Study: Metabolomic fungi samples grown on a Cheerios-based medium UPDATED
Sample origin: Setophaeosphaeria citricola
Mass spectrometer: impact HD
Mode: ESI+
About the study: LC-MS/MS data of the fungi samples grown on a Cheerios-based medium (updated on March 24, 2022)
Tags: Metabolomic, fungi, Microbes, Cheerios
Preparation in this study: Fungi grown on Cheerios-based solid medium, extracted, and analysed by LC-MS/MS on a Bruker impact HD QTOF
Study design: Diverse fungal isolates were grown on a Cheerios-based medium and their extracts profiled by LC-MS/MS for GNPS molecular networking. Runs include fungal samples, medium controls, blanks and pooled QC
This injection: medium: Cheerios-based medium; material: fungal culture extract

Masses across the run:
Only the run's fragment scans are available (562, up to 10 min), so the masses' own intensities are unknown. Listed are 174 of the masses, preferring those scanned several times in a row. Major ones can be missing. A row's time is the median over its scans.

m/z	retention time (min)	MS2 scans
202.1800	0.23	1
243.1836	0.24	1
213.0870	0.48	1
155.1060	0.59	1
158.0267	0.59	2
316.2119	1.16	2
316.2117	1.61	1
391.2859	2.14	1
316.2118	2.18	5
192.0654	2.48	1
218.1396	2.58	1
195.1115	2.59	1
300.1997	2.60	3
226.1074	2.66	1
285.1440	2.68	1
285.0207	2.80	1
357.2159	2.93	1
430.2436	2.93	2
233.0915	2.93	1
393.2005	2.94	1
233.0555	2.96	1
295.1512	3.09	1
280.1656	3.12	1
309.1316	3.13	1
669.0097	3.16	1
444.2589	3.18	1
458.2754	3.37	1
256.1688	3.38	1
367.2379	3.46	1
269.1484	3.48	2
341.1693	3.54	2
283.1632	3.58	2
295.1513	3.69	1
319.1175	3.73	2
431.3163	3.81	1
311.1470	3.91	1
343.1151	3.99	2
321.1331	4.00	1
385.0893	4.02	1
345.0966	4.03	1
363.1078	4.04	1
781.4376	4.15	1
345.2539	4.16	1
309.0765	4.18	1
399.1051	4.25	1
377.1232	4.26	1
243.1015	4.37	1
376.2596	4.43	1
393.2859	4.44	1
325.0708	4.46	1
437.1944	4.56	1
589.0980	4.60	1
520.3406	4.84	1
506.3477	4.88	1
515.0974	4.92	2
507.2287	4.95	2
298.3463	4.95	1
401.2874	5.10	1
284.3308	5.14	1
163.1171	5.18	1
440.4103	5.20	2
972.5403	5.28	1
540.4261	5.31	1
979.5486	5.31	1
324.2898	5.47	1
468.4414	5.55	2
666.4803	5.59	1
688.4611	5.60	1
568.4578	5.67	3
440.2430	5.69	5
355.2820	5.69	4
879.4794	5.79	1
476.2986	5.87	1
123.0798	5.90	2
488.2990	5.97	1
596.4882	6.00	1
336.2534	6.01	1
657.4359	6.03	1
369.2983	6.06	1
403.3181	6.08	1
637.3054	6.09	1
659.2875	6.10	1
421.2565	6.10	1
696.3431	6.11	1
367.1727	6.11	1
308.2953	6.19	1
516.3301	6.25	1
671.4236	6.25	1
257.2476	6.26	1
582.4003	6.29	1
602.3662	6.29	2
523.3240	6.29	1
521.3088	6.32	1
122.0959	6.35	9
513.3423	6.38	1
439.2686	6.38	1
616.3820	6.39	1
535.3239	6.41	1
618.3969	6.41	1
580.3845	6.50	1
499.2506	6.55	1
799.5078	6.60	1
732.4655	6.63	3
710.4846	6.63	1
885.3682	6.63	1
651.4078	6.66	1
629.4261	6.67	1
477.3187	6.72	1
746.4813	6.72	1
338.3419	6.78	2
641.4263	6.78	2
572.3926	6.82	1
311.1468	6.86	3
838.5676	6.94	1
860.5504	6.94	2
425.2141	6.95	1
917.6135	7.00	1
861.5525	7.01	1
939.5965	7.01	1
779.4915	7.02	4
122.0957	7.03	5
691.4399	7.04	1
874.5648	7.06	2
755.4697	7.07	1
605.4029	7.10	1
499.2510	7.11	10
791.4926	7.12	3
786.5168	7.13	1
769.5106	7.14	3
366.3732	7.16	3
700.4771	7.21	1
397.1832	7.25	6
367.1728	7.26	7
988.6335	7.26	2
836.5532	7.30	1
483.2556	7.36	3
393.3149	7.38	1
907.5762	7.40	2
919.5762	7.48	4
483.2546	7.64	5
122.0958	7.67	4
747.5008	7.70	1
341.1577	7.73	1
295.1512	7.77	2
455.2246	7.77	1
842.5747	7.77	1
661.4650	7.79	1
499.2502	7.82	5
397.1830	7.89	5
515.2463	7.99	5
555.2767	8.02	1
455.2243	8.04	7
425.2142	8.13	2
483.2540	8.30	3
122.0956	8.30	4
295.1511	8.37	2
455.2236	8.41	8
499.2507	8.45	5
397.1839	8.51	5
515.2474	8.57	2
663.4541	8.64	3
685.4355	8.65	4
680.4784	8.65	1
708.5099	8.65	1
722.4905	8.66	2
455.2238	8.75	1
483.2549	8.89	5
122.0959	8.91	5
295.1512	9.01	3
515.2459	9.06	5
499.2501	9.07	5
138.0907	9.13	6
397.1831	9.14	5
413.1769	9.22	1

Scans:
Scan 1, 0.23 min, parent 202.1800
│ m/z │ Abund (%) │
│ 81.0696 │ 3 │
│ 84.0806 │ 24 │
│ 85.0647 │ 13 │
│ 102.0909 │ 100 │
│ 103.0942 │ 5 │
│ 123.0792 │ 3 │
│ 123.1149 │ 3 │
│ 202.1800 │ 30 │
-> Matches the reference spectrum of 4-Hydroxy-1-(2-hydroxyethyl)-2,2,6,6-tetramethylpiperidine. Formula C11H23NO2, ion [M+H]+, structure CC1(C)CC(O)CC(C)(C)N1CCO.
Fragment ions: m/z 81.0696 C6H9+; m/z 84.0806 C5H10N+ tetrahydropyridinium (piperidine type); m/z 85.0647 C5H9O+; m/z 102.0909 C5H12NO+; m/z 202.1800 precursor

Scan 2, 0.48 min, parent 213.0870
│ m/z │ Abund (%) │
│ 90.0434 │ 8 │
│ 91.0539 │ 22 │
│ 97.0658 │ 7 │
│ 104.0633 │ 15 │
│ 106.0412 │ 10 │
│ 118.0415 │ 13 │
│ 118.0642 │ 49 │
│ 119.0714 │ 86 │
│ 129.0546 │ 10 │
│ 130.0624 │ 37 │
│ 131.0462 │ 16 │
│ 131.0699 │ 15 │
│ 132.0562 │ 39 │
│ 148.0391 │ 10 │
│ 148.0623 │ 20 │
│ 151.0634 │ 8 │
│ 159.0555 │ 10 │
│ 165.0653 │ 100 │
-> [M+H]+ of C9H12N2O4, probably NC(CO)C(O)c1ccc([N+](=O)[O-])cc1.
Fragment ions: m/z 91.0539 C7H7+ benzyl/tropylium; m/z 118.0415 C8H6O+•; m/z 118.0642 C8H8N+ (loss of CH5NO4); m/z 129.0546 C6H9O3+ (loss of C3H4N2O); m/z 131.0699 C6H11O3+ (loss of C3H2N2O); m/z 148.0391 C8H6NO2+; m/z 148.0623 C8H8N2O+•; m/z 159.0555 C9H7N2O+ (loss of 3 H2O); m/z 165.0653 C8H9N2O2+ (loss of CH4O2)
Chance of each structure for C9H12N2O4 [M+H]+: NC(CO)C(O)c1ccc([N+](=O)[O-])cc1, p=76%; other, p=24%

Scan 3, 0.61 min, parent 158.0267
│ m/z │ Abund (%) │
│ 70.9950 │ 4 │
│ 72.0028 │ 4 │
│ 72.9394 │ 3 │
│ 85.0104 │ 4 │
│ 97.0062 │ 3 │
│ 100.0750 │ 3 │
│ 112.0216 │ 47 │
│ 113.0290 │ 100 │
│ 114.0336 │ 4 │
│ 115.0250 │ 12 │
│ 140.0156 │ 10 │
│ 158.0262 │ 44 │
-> [M+H]+ of C6H7NO2S, probably Cc1ncsc1CC(=O)O.
Fragment ions: m/z 112.0216 C5H6NS+ (loss of CH2O2); m/z 140.0156 C6H6NOS+ (loss of H2O); m/z 158.0262 precursor
Chance of each structure for C6H7NO2S [M+H]+: Cc1ncsc1CC(=O)O, p=74%; other, p=26%

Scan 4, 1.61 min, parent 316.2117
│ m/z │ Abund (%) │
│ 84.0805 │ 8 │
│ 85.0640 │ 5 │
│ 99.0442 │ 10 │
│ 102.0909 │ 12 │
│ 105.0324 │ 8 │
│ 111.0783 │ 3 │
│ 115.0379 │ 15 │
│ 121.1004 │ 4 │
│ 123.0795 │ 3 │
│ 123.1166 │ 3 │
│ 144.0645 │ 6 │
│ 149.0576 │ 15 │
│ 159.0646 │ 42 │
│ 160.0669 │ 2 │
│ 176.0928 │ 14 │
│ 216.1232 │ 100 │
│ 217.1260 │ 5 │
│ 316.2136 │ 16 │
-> [M+H]+ of C16H29NO5; best candidate, uncertain: COC(=O)CCC(=O)OCCN1C(C)(C)CC(O)CC1(C)C.
Fragment ions: m/z 84.0805 C5H10N+; m/z 85.0640 C5H9O+; m/z 99.0442 C5H7O2+; m/z 102.0909 C5H12NO+; m/z 105.0324 C7H5O+; m/z 115.0379 C5H7O3+; m/z 144.0645 C6H10NO3+; m/z 159.0646 C7H11O4+; m/z 216.1232 C10H18NO4+; m/z 316.2136 precursor
Chance of each structure for C16H29NO5 [M+H]+: COC(=O)CCC(=O)OCCN1C(C)(C)CC(O)CC1(C)C, p=50%; C=C(CC(=O)OC)OOCCN1C(C)(C)CC(O)CC1(C)C, p=6%; COC(=O)CCC(=O)OCCN1C(C)(C)CCC(O)C1(C)C, p=3%; other, p=41%

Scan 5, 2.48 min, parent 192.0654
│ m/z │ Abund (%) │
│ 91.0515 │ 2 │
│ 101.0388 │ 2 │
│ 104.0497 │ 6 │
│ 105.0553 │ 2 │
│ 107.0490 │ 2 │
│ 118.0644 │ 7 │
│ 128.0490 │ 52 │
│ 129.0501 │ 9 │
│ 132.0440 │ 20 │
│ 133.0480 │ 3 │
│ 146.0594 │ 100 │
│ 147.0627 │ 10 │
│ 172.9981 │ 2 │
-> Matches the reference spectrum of (2-oxo-2,3-dihydro-1H-indol-3-yl)acetic acid. Formula C10H9NO3, ion [M+H]+, structure O=C(O)CC1C(O)=Nc2ccccc21. Alternative with the same formula: 2-oxo-1,2,3,4-tetrahydroquinoline-4-carboxylic acid (O=C1CC(C(=O)O)c2ccccc2N1).
Fragment ions: m/z 101.0388 C8H5+ (loss of C2H5NO3); m/z 104.0497 C7H6N+ (loss of C3H4O3); m/z 118.0644 C8H8N+ (loss of C2H2O3); m/z 128.0490 C9H6N+ (loss of CH2O2 + H2O); m/z 132.0440 C8H6NO+ (loss of C2H4O2); m/z 146.0594 C9H8NO+ (loss of CH2O2)

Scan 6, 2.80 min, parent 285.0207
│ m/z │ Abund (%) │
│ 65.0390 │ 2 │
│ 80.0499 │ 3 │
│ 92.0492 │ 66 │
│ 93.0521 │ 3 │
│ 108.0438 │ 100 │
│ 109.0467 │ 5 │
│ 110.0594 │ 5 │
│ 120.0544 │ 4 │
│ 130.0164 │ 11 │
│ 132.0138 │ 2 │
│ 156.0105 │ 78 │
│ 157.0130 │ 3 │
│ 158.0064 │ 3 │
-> Level 2: Sulfachloropyridazine | C10H9ClN4O2S | [M+H]+ | Nc1ccc(S(=O)(=O)Nc2ccc(Cl)nn2)cc1 Regioisomers cannot be ruled out by MS2.
Fragment ions: m/z 65.0390 C5H5+; m/z 80.0499 C5H6N+; m/z 92.0492 C6H6N+ (*c1ccc(N)cc1); m/z 108.0438 C6H6NO+; m/z 110.0594 C6H8NO+; m/z 120.0544 C6H6N3+; m/z 130.0164 C4H5ClN3+ (*Nc1ccc(Cl)nn1); m/z 156.0105 C6H6NO2S+ (*S(=O)(=O)c1ccc(N)cc1)

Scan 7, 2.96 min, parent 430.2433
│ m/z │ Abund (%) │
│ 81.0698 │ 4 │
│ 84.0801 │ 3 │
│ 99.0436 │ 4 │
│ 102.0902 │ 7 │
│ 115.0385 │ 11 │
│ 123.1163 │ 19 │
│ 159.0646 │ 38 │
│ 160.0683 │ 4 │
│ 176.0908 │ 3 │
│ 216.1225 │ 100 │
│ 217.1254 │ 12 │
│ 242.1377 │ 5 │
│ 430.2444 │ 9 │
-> [M+H]+ of C21H35NO8, probably COC(=O)CCC(=O)OCCN1C(C)(C)CC(OC(=O)CCC(=O)OC)CC1(C)C. Likely class: Carboxylic acids and derivatives.
Fragment ions: m/z 102.0902 C5H12NO+; m/z 115.0385 C5H7O3+ (*C(=O)CCC(=O)OC); m/z 123.1163 C9H15+; m/z 159.0646 C7H11O4+ (*CCOC(=O)CCC(=O)OC); m/z 216.1225 C10H18NO4+; m/z 242.1377 C12H20NO4+; m/z 430.2444 precursor
Chance of each structure for C21H35NO8 [M+H]+: COC(=O)CCC(=O)OCCN1C(C)(C)CC(OC(=O)CCC(=O)OC)CC1(C)C, p=78%; other, p=22%

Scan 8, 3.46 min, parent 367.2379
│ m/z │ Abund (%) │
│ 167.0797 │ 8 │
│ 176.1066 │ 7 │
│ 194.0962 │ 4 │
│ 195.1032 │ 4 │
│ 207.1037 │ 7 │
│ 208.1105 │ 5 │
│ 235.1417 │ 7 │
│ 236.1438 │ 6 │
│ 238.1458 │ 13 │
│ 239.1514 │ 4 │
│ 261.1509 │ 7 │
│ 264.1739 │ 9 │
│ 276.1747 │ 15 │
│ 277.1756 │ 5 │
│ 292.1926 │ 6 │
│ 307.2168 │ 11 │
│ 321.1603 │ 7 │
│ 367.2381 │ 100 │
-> [M+H]+ of C23H30N2O2. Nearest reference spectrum Fumigaclavine C, C=CC(C)(C)c1[nH]c2cccc3c2c1CC1C3C(OC(C)=O)C(C)CN1C; the fit is partial, so an isomer is as likely.
Fragment ions: m/z 194.0962 C14H12N+; m/z 195.1032 C14H13N+•; m/z 207.1037 C15H13N+•; m/z 238.1458 C16H18N2+•; m/z 261.1509 C19H19N+•; m/z 264.1739 C19H22N+; m/z 276.1747 C20H22N+ (loss of C3H9NO2); m/z 292.1926 C20H24N2+•; m/z 307.2168 C21H27N2+ (loss of C2H4O2); m/z 367.2381 precursor

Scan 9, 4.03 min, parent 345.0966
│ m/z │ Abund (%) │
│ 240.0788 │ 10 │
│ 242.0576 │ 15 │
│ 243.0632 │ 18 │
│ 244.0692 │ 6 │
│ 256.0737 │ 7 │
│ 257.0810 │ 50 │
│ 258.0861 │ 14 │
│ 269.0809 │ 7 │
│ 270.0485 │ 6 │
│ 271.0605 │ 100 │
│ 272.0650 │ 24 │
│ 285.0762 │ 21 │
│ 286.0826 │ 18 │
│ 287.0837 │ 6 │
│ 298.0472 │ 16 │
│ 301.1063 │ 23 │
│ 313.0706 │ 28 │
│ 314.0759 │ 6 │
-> Trypacidin, C18H16O7, [M+H]+, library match (level 2). SMILES COC(=O)C1=CC(=O)C=C(OC)C12Oc1cc(C)cc(OC)c1C2=O.
Fragment ions: m/z 242.0576 C14H10O4+•; m/z 257.0810 C15H13O4+ (loss of C3H4O3); m/z 269.0809 C16H13O4+ (loss of C2H4O3); m/z 286.0826 C16H14O5+•; m/z 298.0472 C16H10O6+•; m/z 301.1063 C17H17O5+ (loss of CO2); m/z 313.0706 C17H13O6+ (loss of CH4O)

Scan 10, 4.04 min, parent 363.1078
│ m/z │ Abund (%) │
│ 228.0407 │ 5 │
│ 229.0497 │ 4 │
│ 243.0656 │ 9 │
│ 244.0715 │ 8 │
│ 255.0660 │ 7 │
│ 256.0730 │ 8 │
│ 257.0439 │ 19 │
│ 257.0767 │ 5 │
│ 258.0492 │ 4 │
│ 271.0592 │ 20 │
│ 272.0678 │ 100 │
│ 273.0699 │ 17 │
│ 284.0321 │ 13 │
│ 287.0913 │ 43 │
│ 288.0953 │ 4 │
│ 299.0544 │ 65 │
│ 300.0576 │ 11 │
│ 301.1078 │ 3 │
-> [M+H]+, C18H18O8, COC(=O)c1cc(O)cc(OC)c1Oc1cc(C)cc(O)c1C(=O)OC, methyl asterrate [level 2] A positional isomer or stereoisomer could give the same spectrum.
Fragment ions: m/z 229.0497 C13H9O4+; m/z 257.0439 C14H9O5+; m/z 271.0592 C15H11O5+ (loss of C3H8O3); m/z 272.0678 C15H12O5+•; m/z 287.0913 C16H15O5+ (loss of C2H4O3); m/z 299.0544 C16H11O6+

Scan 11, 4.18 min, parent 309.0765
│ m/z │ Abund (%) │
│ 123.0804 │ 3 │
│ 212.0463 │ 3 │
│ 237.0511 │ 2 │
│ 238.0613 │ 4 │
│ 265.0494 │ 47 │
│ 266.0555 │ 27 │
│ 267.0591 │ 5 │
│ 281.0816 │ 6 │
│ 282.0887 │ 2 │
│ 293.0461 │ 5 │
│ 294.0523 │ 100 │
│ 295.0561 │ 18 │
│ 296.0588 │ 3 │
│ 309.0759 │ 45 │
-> Tentatively COc1cc2c(c3oc4ccccc4c(=O)c13)C1C=COC1O2 or a related isomer (C18H12O5, [M+H]+).
Fragment ions: m/z 265.0494 C16H9O4+ (loss of C2H4O); m/z 294.0523 C17H10O5+•; m/z 309.0759 precursor

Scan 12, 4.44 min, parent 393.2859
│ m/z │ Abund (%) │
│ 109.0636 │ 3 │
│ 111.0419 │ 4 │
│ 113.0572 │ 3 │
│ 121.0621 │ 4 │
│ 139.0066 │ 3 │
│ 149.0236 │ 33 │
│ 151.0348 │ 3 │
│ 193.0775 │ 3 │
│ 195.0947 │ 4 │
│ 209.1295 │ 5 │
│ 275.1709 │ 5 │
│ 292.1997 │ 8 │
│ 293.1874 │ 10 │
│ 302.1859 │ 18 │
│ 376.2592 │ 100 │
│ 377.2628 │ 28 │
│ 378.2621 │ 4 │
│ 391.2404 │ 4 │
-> [M+NH4]+ of C21H33N3O3; best candidate, uncertain: CC(C)(C)C(=O)Nc1cc(NC(=O)C(C)(C)C)cc(NC(=O)C(C)(C)C)c1. Likely class: Benzene and substituted derivatives.
Fragment ions: m/z 149.0236 C8H5O3+; m/z 302.1859 C19H26O3+•; m/z 376.2592 C21H34N3O3+ (loss of NH3)
Chance of each structure for C21H33N3O3 [M+NH4]+: CC(C)(C)C(=O)Nc1cc(NC(=O)C(C)(C)C)cc(NC(=O)C(C)(C)C)c1, p=62%; N-[3,5-bis(2-methylbutanoylamino)phenyl]-2-methylbutanamide, CCC(C)C(=O)Nc1cc(NC(=O)C(C)CC)cc(NC(=O)C(C)CC)c1, p=5%; other, p=33%

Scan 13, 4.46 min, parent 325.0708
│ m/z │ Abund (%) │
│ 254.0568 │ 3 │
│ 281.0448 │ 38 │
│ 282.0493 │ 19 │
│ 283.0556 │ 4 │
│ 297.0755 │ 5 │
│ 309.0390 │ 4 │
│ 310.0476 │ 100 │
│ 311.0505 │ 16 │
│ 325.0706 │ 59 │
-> [M+H]+ of C18H12O6, probably Sterigmatocystin, COc1cc2c(c3oc4cccc(O)c4c(=O)c13)C1C=COC1O2.

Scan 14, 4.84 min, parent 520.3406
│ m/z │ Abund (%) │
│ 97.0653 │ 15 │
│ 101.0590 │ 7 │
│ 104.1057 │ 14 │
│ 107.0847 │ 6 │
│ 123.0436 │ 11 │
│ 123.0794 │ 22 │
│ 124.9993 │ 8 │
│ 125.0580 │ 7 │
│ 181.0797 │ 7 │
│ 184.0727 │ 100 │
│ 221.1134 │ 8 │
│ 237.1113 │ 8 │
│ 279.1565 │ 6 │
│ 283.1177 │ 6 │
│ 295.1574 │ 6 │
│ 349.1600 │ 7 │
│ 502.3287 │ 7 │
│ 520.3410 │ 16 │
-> Fragments are those of a lysophosphatidylcholine. Mass fits LPC 18:2, C26H50NO7P, as [M+H]+.
Fragment ions: m/z 97.0653 C6H9O+; m/z 101.0590 C5H9O2+; m/z 104.1057 C5H14NO+; m/z 107.0847 C8H11+; m/z 124.9993 C2H6O4P+; m/z 184.0727 C5H15NO4P+; m/z 237.1113 C13H17O4+; m/z 502.3287 C26H49NO6P+ (loss of H2O); m/z 520.3410 precursor

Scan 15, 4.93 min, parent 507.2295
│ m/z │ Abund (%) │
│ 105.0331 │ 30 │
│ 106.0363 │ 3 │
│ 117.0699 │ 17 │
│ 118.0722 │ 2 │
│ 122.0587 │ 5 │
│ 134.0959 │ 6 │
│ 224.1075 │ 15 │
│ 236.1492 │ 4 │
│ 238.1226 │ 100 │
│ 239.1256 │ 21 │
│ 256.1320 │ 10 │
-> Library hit: Asperphenamate; C32H30N2O4; [M+H]+; O=C(NC(COC(=O)C(Cc1ccccc1)NC(=O)c1ccccc1)Cc1ccccc1)c1ccccc1.
Fragment ions: m/z 105.0331 C7H5O+ benzoyl; m/z 117.0699 C9H9+; m/z 122.0587 C7H8NO+ (*NC(=O)c1ccccc1); m/z 134.0959 C9H12N+; m/z 238.1226 C16H16NO+ (*CC(Cc1ccccc1)NC(=O)c1ccccc1); m/z 256.1320 C16H18NO2+

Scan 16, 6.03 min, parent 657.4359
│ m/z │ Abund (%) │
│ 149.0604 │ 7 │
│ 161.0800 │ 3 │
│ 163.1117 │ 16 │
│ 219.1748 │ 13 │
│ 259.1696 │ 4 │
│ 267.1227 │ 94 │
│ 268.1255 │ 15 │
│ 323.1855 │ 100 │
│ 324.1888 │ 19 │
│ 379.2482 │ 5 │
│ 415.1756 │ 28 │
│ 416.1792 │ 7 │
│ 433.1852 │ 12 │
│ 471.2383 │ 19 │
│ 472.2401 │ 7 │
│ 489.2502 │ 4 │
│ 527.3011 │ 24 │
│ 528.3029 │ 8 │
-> [M+H]+ of C39H60O8; best candidate, uncertain: CC(C)(C)c1cc(CCC(=O)OCC(CO)(CO)COC(=O)CCc2cc(C(C)(C)C)c(O)c(C(C)(C)C)c2)cc(C(C)(C)C)c1O. Likely class: Benzene and substituted derivatives.
Fragment ions: m/z 163.1117 C11H15O+; m/z 259.1696 C17H23O2+; m/z 267.1227 C14H19O5+; m/z 323.1855 C18H27O5+; m/z 379.2482 C22H35O5+; m/z 433.1852 C23H29O8+
Chance of each structure for C39H60O8 [M+H]+: CC(C)(C)c1cc(CCC(=O)OCC(CO)(CO)COC(=O)CCc2cc(C(C)(C)C)c(O)c(C(C)(C)C)c2)cc(C(C)(C)C)c1O, p=65%; CC(C)(C)c1cc(CCC(=O)OCC(C)(COC(=O)CCc2cc(C(C)(C)C)c(O)c(C(C)(C)C)c2)C(O)O)cc(C(C)(C)C)c1O, p=7%; other, p=28%

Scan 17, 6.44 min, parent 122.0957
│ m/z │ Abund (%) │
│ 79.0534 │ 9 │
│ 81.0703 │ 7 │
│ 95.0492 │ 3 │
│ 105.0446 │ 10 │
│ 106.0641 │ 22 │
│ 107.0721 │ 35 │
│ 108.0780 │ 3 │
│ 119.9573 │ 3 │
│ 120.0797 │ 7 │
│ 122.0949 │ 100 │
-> C8H12N+; most likely C8H11N as [M+H]+. No structure assigned.
Fragment ions: m/z 79.0534 C6H7+ (loss of C2H5N); m/z 81.0703 C6H9+ (loss of C2H3N); m/z 106.0641 C7H8N+ (loss of CH4); m/z 107.0721 C7H9N+•; m/z 122.0949 precursor
Chance of each structure for C8H11N [M+H]+: 2,4,6-Trimethylpyridine, Cc1cc(C)nc(C)c1, p=21%; 3,5-Xylidine, Cc1cc(C)cc(N)c1, p=4%; 2,3-Xylidine, Cc1cccc(N)c1C, p=3%; 2,4-Dimethylaniline, Cc1ccc(N)c(C)c1, p=3%; other, p=69%

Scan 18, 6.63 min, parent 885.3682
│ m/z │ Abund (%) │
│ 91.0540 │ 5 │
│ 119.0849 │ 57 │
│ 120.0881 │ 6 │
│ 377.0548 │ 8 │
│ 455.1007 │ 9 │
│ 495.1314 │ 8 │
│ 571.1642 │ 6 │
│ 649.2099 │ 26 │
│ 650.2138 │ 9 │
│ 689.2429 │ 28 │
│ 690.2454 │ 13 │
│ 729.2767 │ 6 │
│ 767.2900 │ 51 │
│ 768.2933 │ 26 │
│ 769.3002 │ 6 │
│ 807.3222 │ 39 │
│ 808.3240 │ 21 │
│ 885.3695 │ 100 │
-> [M+H]+ of C53H58O8P2; best candidate, uncertain: CC(C)(c1ccccc1)c1ccc(OP2(=O)OCC3(CO2)COP(=O)(Oc2ccc(C(C)(C)c4ccccc4)cc2C(C)(C)c2ccccc2)OC3)c(C(C)(C)c2ccccc2)c1.
Fragment ions: m/z 91.0540 C7H7+; m/z 119.0849 C9H11+; m/z 377.0548 C14H19O8P2+; m/z 455.1007 C20H25O8P2+; m/z 495.1314 C23H29O8P2+; m/z 768.2933 C44H50O8P2+•; m/z 769.3002 C51H47O3P2+; m/z 808.3240 C47H54O8P2+•; m/z 885.3695 precursor
Chance of each structure for C53H58O8P2 [M+H]+: CC(C)(c1ccccc1)c1ccc(OP2(=O)OCC3(CO2)COP(=O)(Oc2ccc(C(C)(C)c4ccccc4)cc2C(C)(C)c2ccccc2)OC3)c(C(C)(C)c2ccccc2)c1, p=55%; other, p=45%

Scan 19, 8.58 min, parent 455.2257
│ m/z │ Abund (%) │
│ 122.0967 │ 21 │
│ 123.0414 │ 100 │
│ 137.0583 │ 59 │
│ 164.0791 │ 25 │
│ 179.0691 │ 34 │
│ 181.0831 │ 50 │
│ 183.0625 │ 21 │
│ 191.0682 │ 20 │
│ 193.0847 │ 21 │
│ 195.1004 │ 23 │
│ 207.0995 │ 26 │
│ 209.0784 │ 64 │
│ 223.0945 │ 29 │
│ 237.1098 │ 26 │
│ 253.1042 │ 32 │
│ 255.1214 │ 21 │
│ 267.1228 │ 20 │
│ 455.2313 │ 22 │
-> C21H36NaO9+; most likely C21H36O9 as [M+Na]+. No structure assigned. This scan alone may not settle the call.
Fragment ions: m/z 179.0691 C10H11O3+; m/z 181.0831 C8H14NaO3+; m/z 183.0625 C7H12NaO4+; m/z 191.0682 C9H12NaO3+; m/z 193.0847 C11H13O3+; m/z 195.1004 C11H15O3+; m/z 207.0995 C10H16NaO3+; m/z 237.1098 C11H18NaO4+; m/z 253.1042 C11H18NaO5+; m/z 255.1214 C13H19O5+; m/z 267.1228 C14H19O5+

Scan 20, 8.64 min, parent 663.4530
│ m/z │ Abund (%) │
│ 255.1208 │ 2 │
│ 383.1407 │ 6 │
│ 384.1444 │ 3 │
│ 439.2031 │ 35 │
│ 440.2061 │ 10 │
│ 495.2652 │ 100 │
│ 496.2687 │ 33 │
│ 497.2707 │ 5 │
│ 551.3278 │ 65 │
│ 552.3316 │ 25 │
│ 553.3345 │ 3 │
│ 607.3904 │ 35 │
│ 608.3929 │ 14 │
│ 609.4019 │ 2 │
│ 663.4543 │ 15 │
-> Neutral formula C42H63O4P ([M+H]+); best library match Tris(2,4-di-tert-butylphenyl)phosphate, SMILES CC(C)(C)c1ccc(OP(=O)(Oc2ccc(C(C)(C)C)cc2C(C)(C)C)Oc2ccc(C(C)(C)C)cc2C(C)(C)C)c(C(C)(C)C)c1.
Fragment ions: m/z 383.1407 C22H24O4P+; m/z 439.2031 C26H32O4P+; m/z 495.2652 C30H40O4P+; m/z 551.3278 C34H48O4P+; m/z 607.3904 C38H56O4P+ (loss of C4H8); m/z 663.4543 precursor

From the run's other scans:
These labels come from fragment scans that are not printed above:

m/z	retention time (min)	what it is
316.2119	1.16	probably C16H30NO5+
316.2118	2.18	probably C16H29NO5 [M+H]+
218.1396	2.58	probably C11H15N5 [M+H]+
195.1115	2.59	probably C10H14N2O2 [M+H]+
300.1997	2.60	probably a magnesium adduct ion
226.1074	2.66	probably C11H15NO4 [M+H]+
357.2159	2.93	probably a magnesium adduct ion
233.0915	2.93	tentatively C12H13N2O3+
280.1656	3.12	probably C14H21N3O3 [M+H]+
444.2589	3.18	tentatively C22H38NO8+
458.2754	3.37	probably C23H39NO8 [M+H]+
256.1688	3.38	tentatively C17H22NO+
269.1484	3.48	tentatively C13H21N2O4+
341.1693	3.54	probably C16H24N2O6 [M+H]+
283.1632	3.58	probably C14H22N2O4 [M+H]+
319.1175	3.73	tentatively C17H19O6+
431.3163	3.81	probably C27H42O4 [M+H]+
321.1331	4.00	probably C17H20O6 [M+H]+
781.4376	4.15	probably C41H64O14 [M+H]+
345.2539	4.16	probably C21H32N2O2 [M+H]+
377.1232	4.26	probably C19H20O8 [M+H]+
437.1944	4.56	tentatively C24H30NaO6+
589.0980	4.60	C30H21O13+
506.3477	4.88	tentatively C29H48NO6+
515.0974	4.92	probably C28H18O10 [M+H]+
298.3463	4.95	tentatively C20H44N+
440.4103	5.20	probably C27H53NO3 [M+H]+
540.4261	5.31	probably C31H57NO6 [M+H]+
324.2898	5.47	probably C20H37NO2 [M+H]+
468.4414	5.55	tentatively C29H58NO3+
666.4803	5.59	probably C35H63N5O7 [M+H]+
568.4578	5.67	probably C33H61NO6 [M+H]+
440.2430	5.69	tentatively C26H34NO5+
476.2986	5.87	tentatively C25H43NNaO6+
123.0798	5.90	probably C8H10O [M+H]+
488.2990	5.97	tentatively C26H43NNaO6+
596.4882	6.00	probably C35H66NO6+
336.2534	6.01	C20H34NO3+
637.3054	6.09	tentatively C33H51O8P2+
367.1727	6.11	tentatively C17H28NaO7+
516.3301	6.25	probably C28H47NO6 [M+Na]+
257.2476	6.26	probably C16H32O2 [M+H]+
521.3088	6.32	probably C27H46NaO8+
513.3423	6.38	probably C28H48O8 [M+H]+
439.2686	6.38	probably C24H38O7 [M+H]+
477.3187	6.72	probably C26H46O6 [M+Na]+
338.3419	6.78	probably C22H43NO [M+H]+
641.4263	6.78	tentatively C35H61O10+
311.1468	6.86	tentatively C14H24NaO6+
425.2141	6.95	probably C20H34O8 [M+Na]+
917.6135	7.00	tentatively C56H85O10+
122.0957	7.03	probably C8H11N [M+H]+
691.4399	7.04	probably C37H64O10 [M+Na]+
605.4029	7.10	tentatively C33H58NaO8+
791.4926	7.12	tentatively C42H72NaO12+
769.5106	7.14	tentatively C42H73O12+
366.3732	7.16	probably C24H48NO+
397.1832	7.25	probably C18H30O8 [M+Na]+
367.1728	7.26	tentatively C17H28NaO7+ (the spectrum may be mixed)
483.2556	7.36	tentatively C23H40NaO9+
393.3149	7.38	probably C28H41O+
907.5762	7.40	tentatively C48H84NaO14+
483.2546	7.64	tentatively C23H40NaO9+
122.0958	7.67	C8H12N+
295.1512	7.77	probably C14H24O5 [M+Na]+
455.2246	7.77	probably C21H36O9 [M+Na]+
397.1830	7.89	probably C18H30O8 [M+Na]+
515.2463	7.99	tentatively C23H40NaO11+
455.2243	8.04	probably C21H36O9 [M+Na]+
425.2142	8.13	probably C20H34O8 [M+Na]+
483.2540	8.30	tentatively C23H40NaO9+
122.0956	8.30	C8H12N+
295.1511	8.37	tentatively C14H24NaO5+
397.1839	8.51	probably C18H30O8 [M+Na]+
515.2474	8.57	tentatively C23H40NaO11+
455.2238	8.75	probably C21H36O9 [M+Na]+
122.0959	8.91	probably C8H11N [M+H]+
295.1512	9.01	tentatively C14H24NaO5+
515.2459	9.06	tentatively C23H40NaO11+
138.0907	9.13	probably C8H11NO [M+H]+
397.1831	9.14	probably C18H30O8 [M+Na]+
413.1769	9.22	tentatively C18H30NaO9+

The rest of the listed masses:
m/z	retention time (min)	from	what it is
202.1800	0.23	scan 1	putatively 4-Hydroxy-1-(2-hydroxyethyl)-2,2,6,6-tetramethylpiperidine, C11H23NO2 [M+H]+, usually a lab contaminant
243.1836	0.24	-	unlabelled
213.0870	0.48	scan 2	likely NC(CO)C(O)c1ccc([N+](=O)[O-])cc1, C9H12N2O4 [M+H]+
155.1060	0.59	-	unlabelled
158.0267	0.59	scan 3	likely Cc1ncsc1CC(=O)O, C6H7NO2S [M+H]+
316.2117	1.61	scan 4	tentatively COC(=O)CCC(=O)OCCN1C(C)(C)CC(O)CC1(C)C, C16H29NO5 [M+H]+, usually a lab contaminant
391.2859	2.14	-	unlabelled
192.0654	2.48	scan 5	putatively (2-oxo-2,3-dihydro-1H-indol-3-yl)acetic acid or an isomer, C10H9NO3 [M+H]+
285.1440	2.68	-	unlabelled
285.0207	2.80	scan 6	putatively Sulfachloropyridazine, C10H9ClN4O2S [M+H]+, often an added standard
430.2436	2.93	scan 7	likely COC(=O)CCC(=O)OCCN1C(C)(C)CC(OC(=O)CCC(=O)OC)CC1(C)C, C21H35NO8 [M+H]+, usually a lab contaminant
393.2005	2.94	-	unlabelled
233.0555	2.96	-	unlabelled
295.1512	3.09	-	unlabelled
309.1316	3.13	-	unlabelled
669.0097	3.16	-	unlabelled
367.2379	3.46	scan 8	tentatively Fumigaclavine C or an isomer, C23H30N2O2 [M+H]+
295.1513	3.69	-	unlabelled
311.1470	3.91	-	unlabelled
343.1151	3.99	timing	probably [M+Na]+ of the molecule that gives 321.1331 (C17H20O6)
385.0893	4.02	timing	probably [M+Na]+ of the molecule that gives 363.1078 (putatively methyl asterrate)
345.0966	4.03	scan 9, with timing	putatively Trypacidin, C18H16O7 [M+H]+, though it may just be [M+H-H2O]+ of the molecule that gives 363.1078 (putatively methyl asterrate)
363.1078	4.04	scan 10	putatively methyl asterrate, C18H18O8 [M+H]+
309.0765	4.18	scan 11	tentatively COc1cc2c(c3oc4ccccc4c(=O)c13)C1C=COC1O2 or an isomer, C18H12O5 [M+H]+
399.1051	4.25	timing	probably [M+Na]+ of the molecule that gives 377.1232 (C19H20O8)
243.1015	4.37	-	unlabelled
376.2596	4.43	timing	probably [M+H]+ of the molecule that gives 393.2859 (C21H33N3O3), usually a lab contaminant
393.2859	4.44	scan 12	tentatively CC(C)(C)C(=O)Nc1cc(NC(=O)C(C)(C)C)cc(NC(=O)C(C)(C)C)c1, C21H33N3O3 [M+NH4]+, usually a lab contaminant
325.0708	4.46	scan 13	likely Sterigmatocystin, C18H12O6 [M+H]+
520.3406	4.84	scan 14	LPC 18:2, C26H50NO7P [M+H]+
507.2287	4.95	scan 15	putatively Asperphenamate, C32H30N2O4 [M+H]+
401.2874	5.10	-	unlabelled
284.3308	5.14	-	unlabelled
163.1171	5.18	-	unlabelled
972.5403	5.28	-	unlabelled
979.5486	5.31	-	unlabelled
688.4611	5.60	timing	probably [M+Na]+ of the molecule that gives 666.4803 (C35H63N5O7)
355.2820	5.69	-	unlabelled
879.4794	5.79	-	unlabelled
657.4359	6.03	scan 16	tentatively CC(C)(C)c1cc(CCC(=O)OCC(CO)(CO)COC(=O)CCc2cc(C(C)(C)C)c(O)c(C(C)(C)C)c2)cc(C(C)(C)C)c1O, C39H60O8 [M+H]+, usually a lab contaminant
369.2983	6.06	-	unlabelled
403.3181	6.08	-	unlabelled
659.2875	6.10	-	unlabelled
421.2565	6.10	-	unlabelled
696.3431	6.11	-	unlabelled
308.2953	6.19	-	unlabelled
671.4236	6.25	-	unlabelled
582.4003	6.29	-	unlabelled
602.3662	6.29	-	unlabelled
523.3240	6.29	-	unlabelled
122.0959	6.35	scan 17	probably C8H11N [M+H]+
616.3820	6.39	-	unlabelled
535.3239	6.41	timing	probably [M+Na]+ of the molecule that gives 513.3423 (C28H48O8)
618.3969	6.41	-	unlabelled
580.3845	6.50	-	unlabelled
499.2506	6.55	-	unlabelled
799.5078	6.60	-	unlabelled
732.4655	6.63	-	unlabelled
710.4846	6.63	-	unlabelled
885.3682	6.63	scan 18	tentatively CC(C)(c1ccccc1)c1ccc(OP2(=O)OCC3(CO2)COP(=O)(Oc2ccc(C(C)(C)c4ccccc4)cc2C(C)(C)c2ccccc2)OC3)c(C(C)(C)c2ccccc2)c1, C53H58O8P2 [M+H]+, usually a lab contaminant
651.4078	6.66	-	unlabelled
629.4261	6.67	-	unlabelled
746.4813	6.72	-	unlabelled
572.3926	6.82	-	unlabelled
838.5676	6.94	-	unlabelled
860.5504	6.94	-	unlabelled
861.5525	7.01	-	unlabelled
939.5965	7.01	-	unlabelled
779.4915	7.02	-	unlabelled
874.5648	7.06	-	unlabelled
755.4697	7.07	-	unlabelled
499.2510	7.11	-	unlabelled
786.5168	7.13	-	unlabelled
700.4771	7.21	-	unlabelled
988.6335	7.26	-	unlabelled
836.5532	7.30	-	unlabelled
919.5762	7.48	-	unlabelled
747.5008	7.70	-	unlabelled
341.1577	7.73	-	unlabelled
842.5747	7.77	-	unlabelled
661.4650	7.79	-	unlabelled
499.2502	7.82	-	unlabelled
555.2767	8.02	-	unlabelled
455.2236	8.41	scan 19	probably C21H36O9 [M+Na]+
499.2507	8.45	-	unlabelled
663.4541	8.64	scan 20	putatively Tris(2,4-di-tert-butylphenyl)phosphate, C42H63O4P [M+H]+, usually a lab contaminant
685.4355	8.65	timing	probably [M+Na]+ of the molecule that gives 663.4541 (putatively Tris(2,4-di-tert-butylphenyl)phosphate), usually a lab contaminant
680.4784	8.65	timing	probably [M+NH4]+ of the molecule that gives 663.4541 (putatively Tris(2,4-di-tert-butylphenyl)phosphate), usually a lab contaminant
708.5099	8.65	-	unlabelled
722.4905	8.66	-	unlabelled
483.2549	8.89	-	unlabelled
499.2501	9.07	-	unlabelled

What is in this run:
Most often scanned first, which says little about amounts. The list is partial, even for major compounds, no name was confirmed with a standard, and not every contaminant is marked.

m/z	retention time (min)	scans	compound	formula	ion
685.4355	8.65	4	putatively Tris(2,4-di-tert-butylphenyl)phosphate, usually a lab contaminant	C42H63O4P	probably [M+Na]+
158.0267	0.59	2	likely Cc1ncsc1CC(=O)O	C6H7NO2S	[M+H]+
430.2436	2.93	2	likely COC(=O)CCC(=O)OCCN1C(C)(C)CC(OC(=O)CCC(=O)OC)CC1(C)C, usually a lab contaminant	C21H35NO8	[M+H]+
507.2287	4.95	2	putatively Asperphenamate	C32H30N2O4	[M+H]+
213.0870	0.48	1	likely NC(CO)C(O)c1ccc([N+](=O)[O-])cc1	C9H12N2O4	[M+H]+
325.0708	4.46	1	likely Sterigmatocystin	C18H12O6	[M+H]+
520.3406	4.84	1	LPC 18:2	C26H50NO7P	[M+H]+
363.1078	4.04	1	putatively methyl asterrate	C18H18O8	[M+H]+
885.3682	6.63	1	tentatively CC(C)(c1ccccc1)c1ccc(OP2(=O)OCC3(CO2)COP(=O)(Oc2ccc(C(C)(C)c4ccccc4)cc2C(C)(C)c2ccccc2)OC3)c(C(C)(C)c2ccccc2)c1, usually a lab contaminant	C53H58O8P2	[M+H]+
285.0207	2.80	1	putatively Sulfachloropyridazine, often an added standard	C10H9ClN4O2S	[M+H]+
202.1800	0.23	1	putatively 4-Hydroxy-1-(2-hydroxyethyl)-2,2,6,6-tetramethylpiperidine, usually a lab contaminant	C11H23NO2	[M+H]+
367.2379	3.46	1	tentatively Fumigaclavine C or an isomer	C23H30N2O2	[M+H]+
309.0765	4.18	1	tentatively COc1cc2c(c3oc4ccccc4c(=O)c13)C1C=COC1O2 or an isomer	C18H12O5	[M+H]+
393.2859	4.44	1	tentatively CC(C)(C)C(=O)Nc1cc(NC(=O)C(C)(C)C)cc(NC(=O)C(C)(C)C)c1, usually a lab contaminant	C21H33N3O3	[M+NH4]+
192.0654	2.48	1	putatively (2-oxo-2,3-dihydro-1H-indol-3-yl)acetic acid or an isomer	C10H9NO3	[M+H]+
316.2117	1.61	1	tentatively COC(=O)CCC(=O)OCCN1C(C)(C)CC(O)CC1(C)C, usually a lab contaminant	C16H29NO5	[M+H]+
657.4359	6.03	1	tentatively CC(C)(C)c1cc(CCC(=O)OCC(CO)(CO)COC(=O)CCc2cc(C(C)(C)C)c(O)c(C(C)(C)C)c2)cc(C(C)(C)C)c1O, usually a lab contaminant	C39H60O8	[M+H]+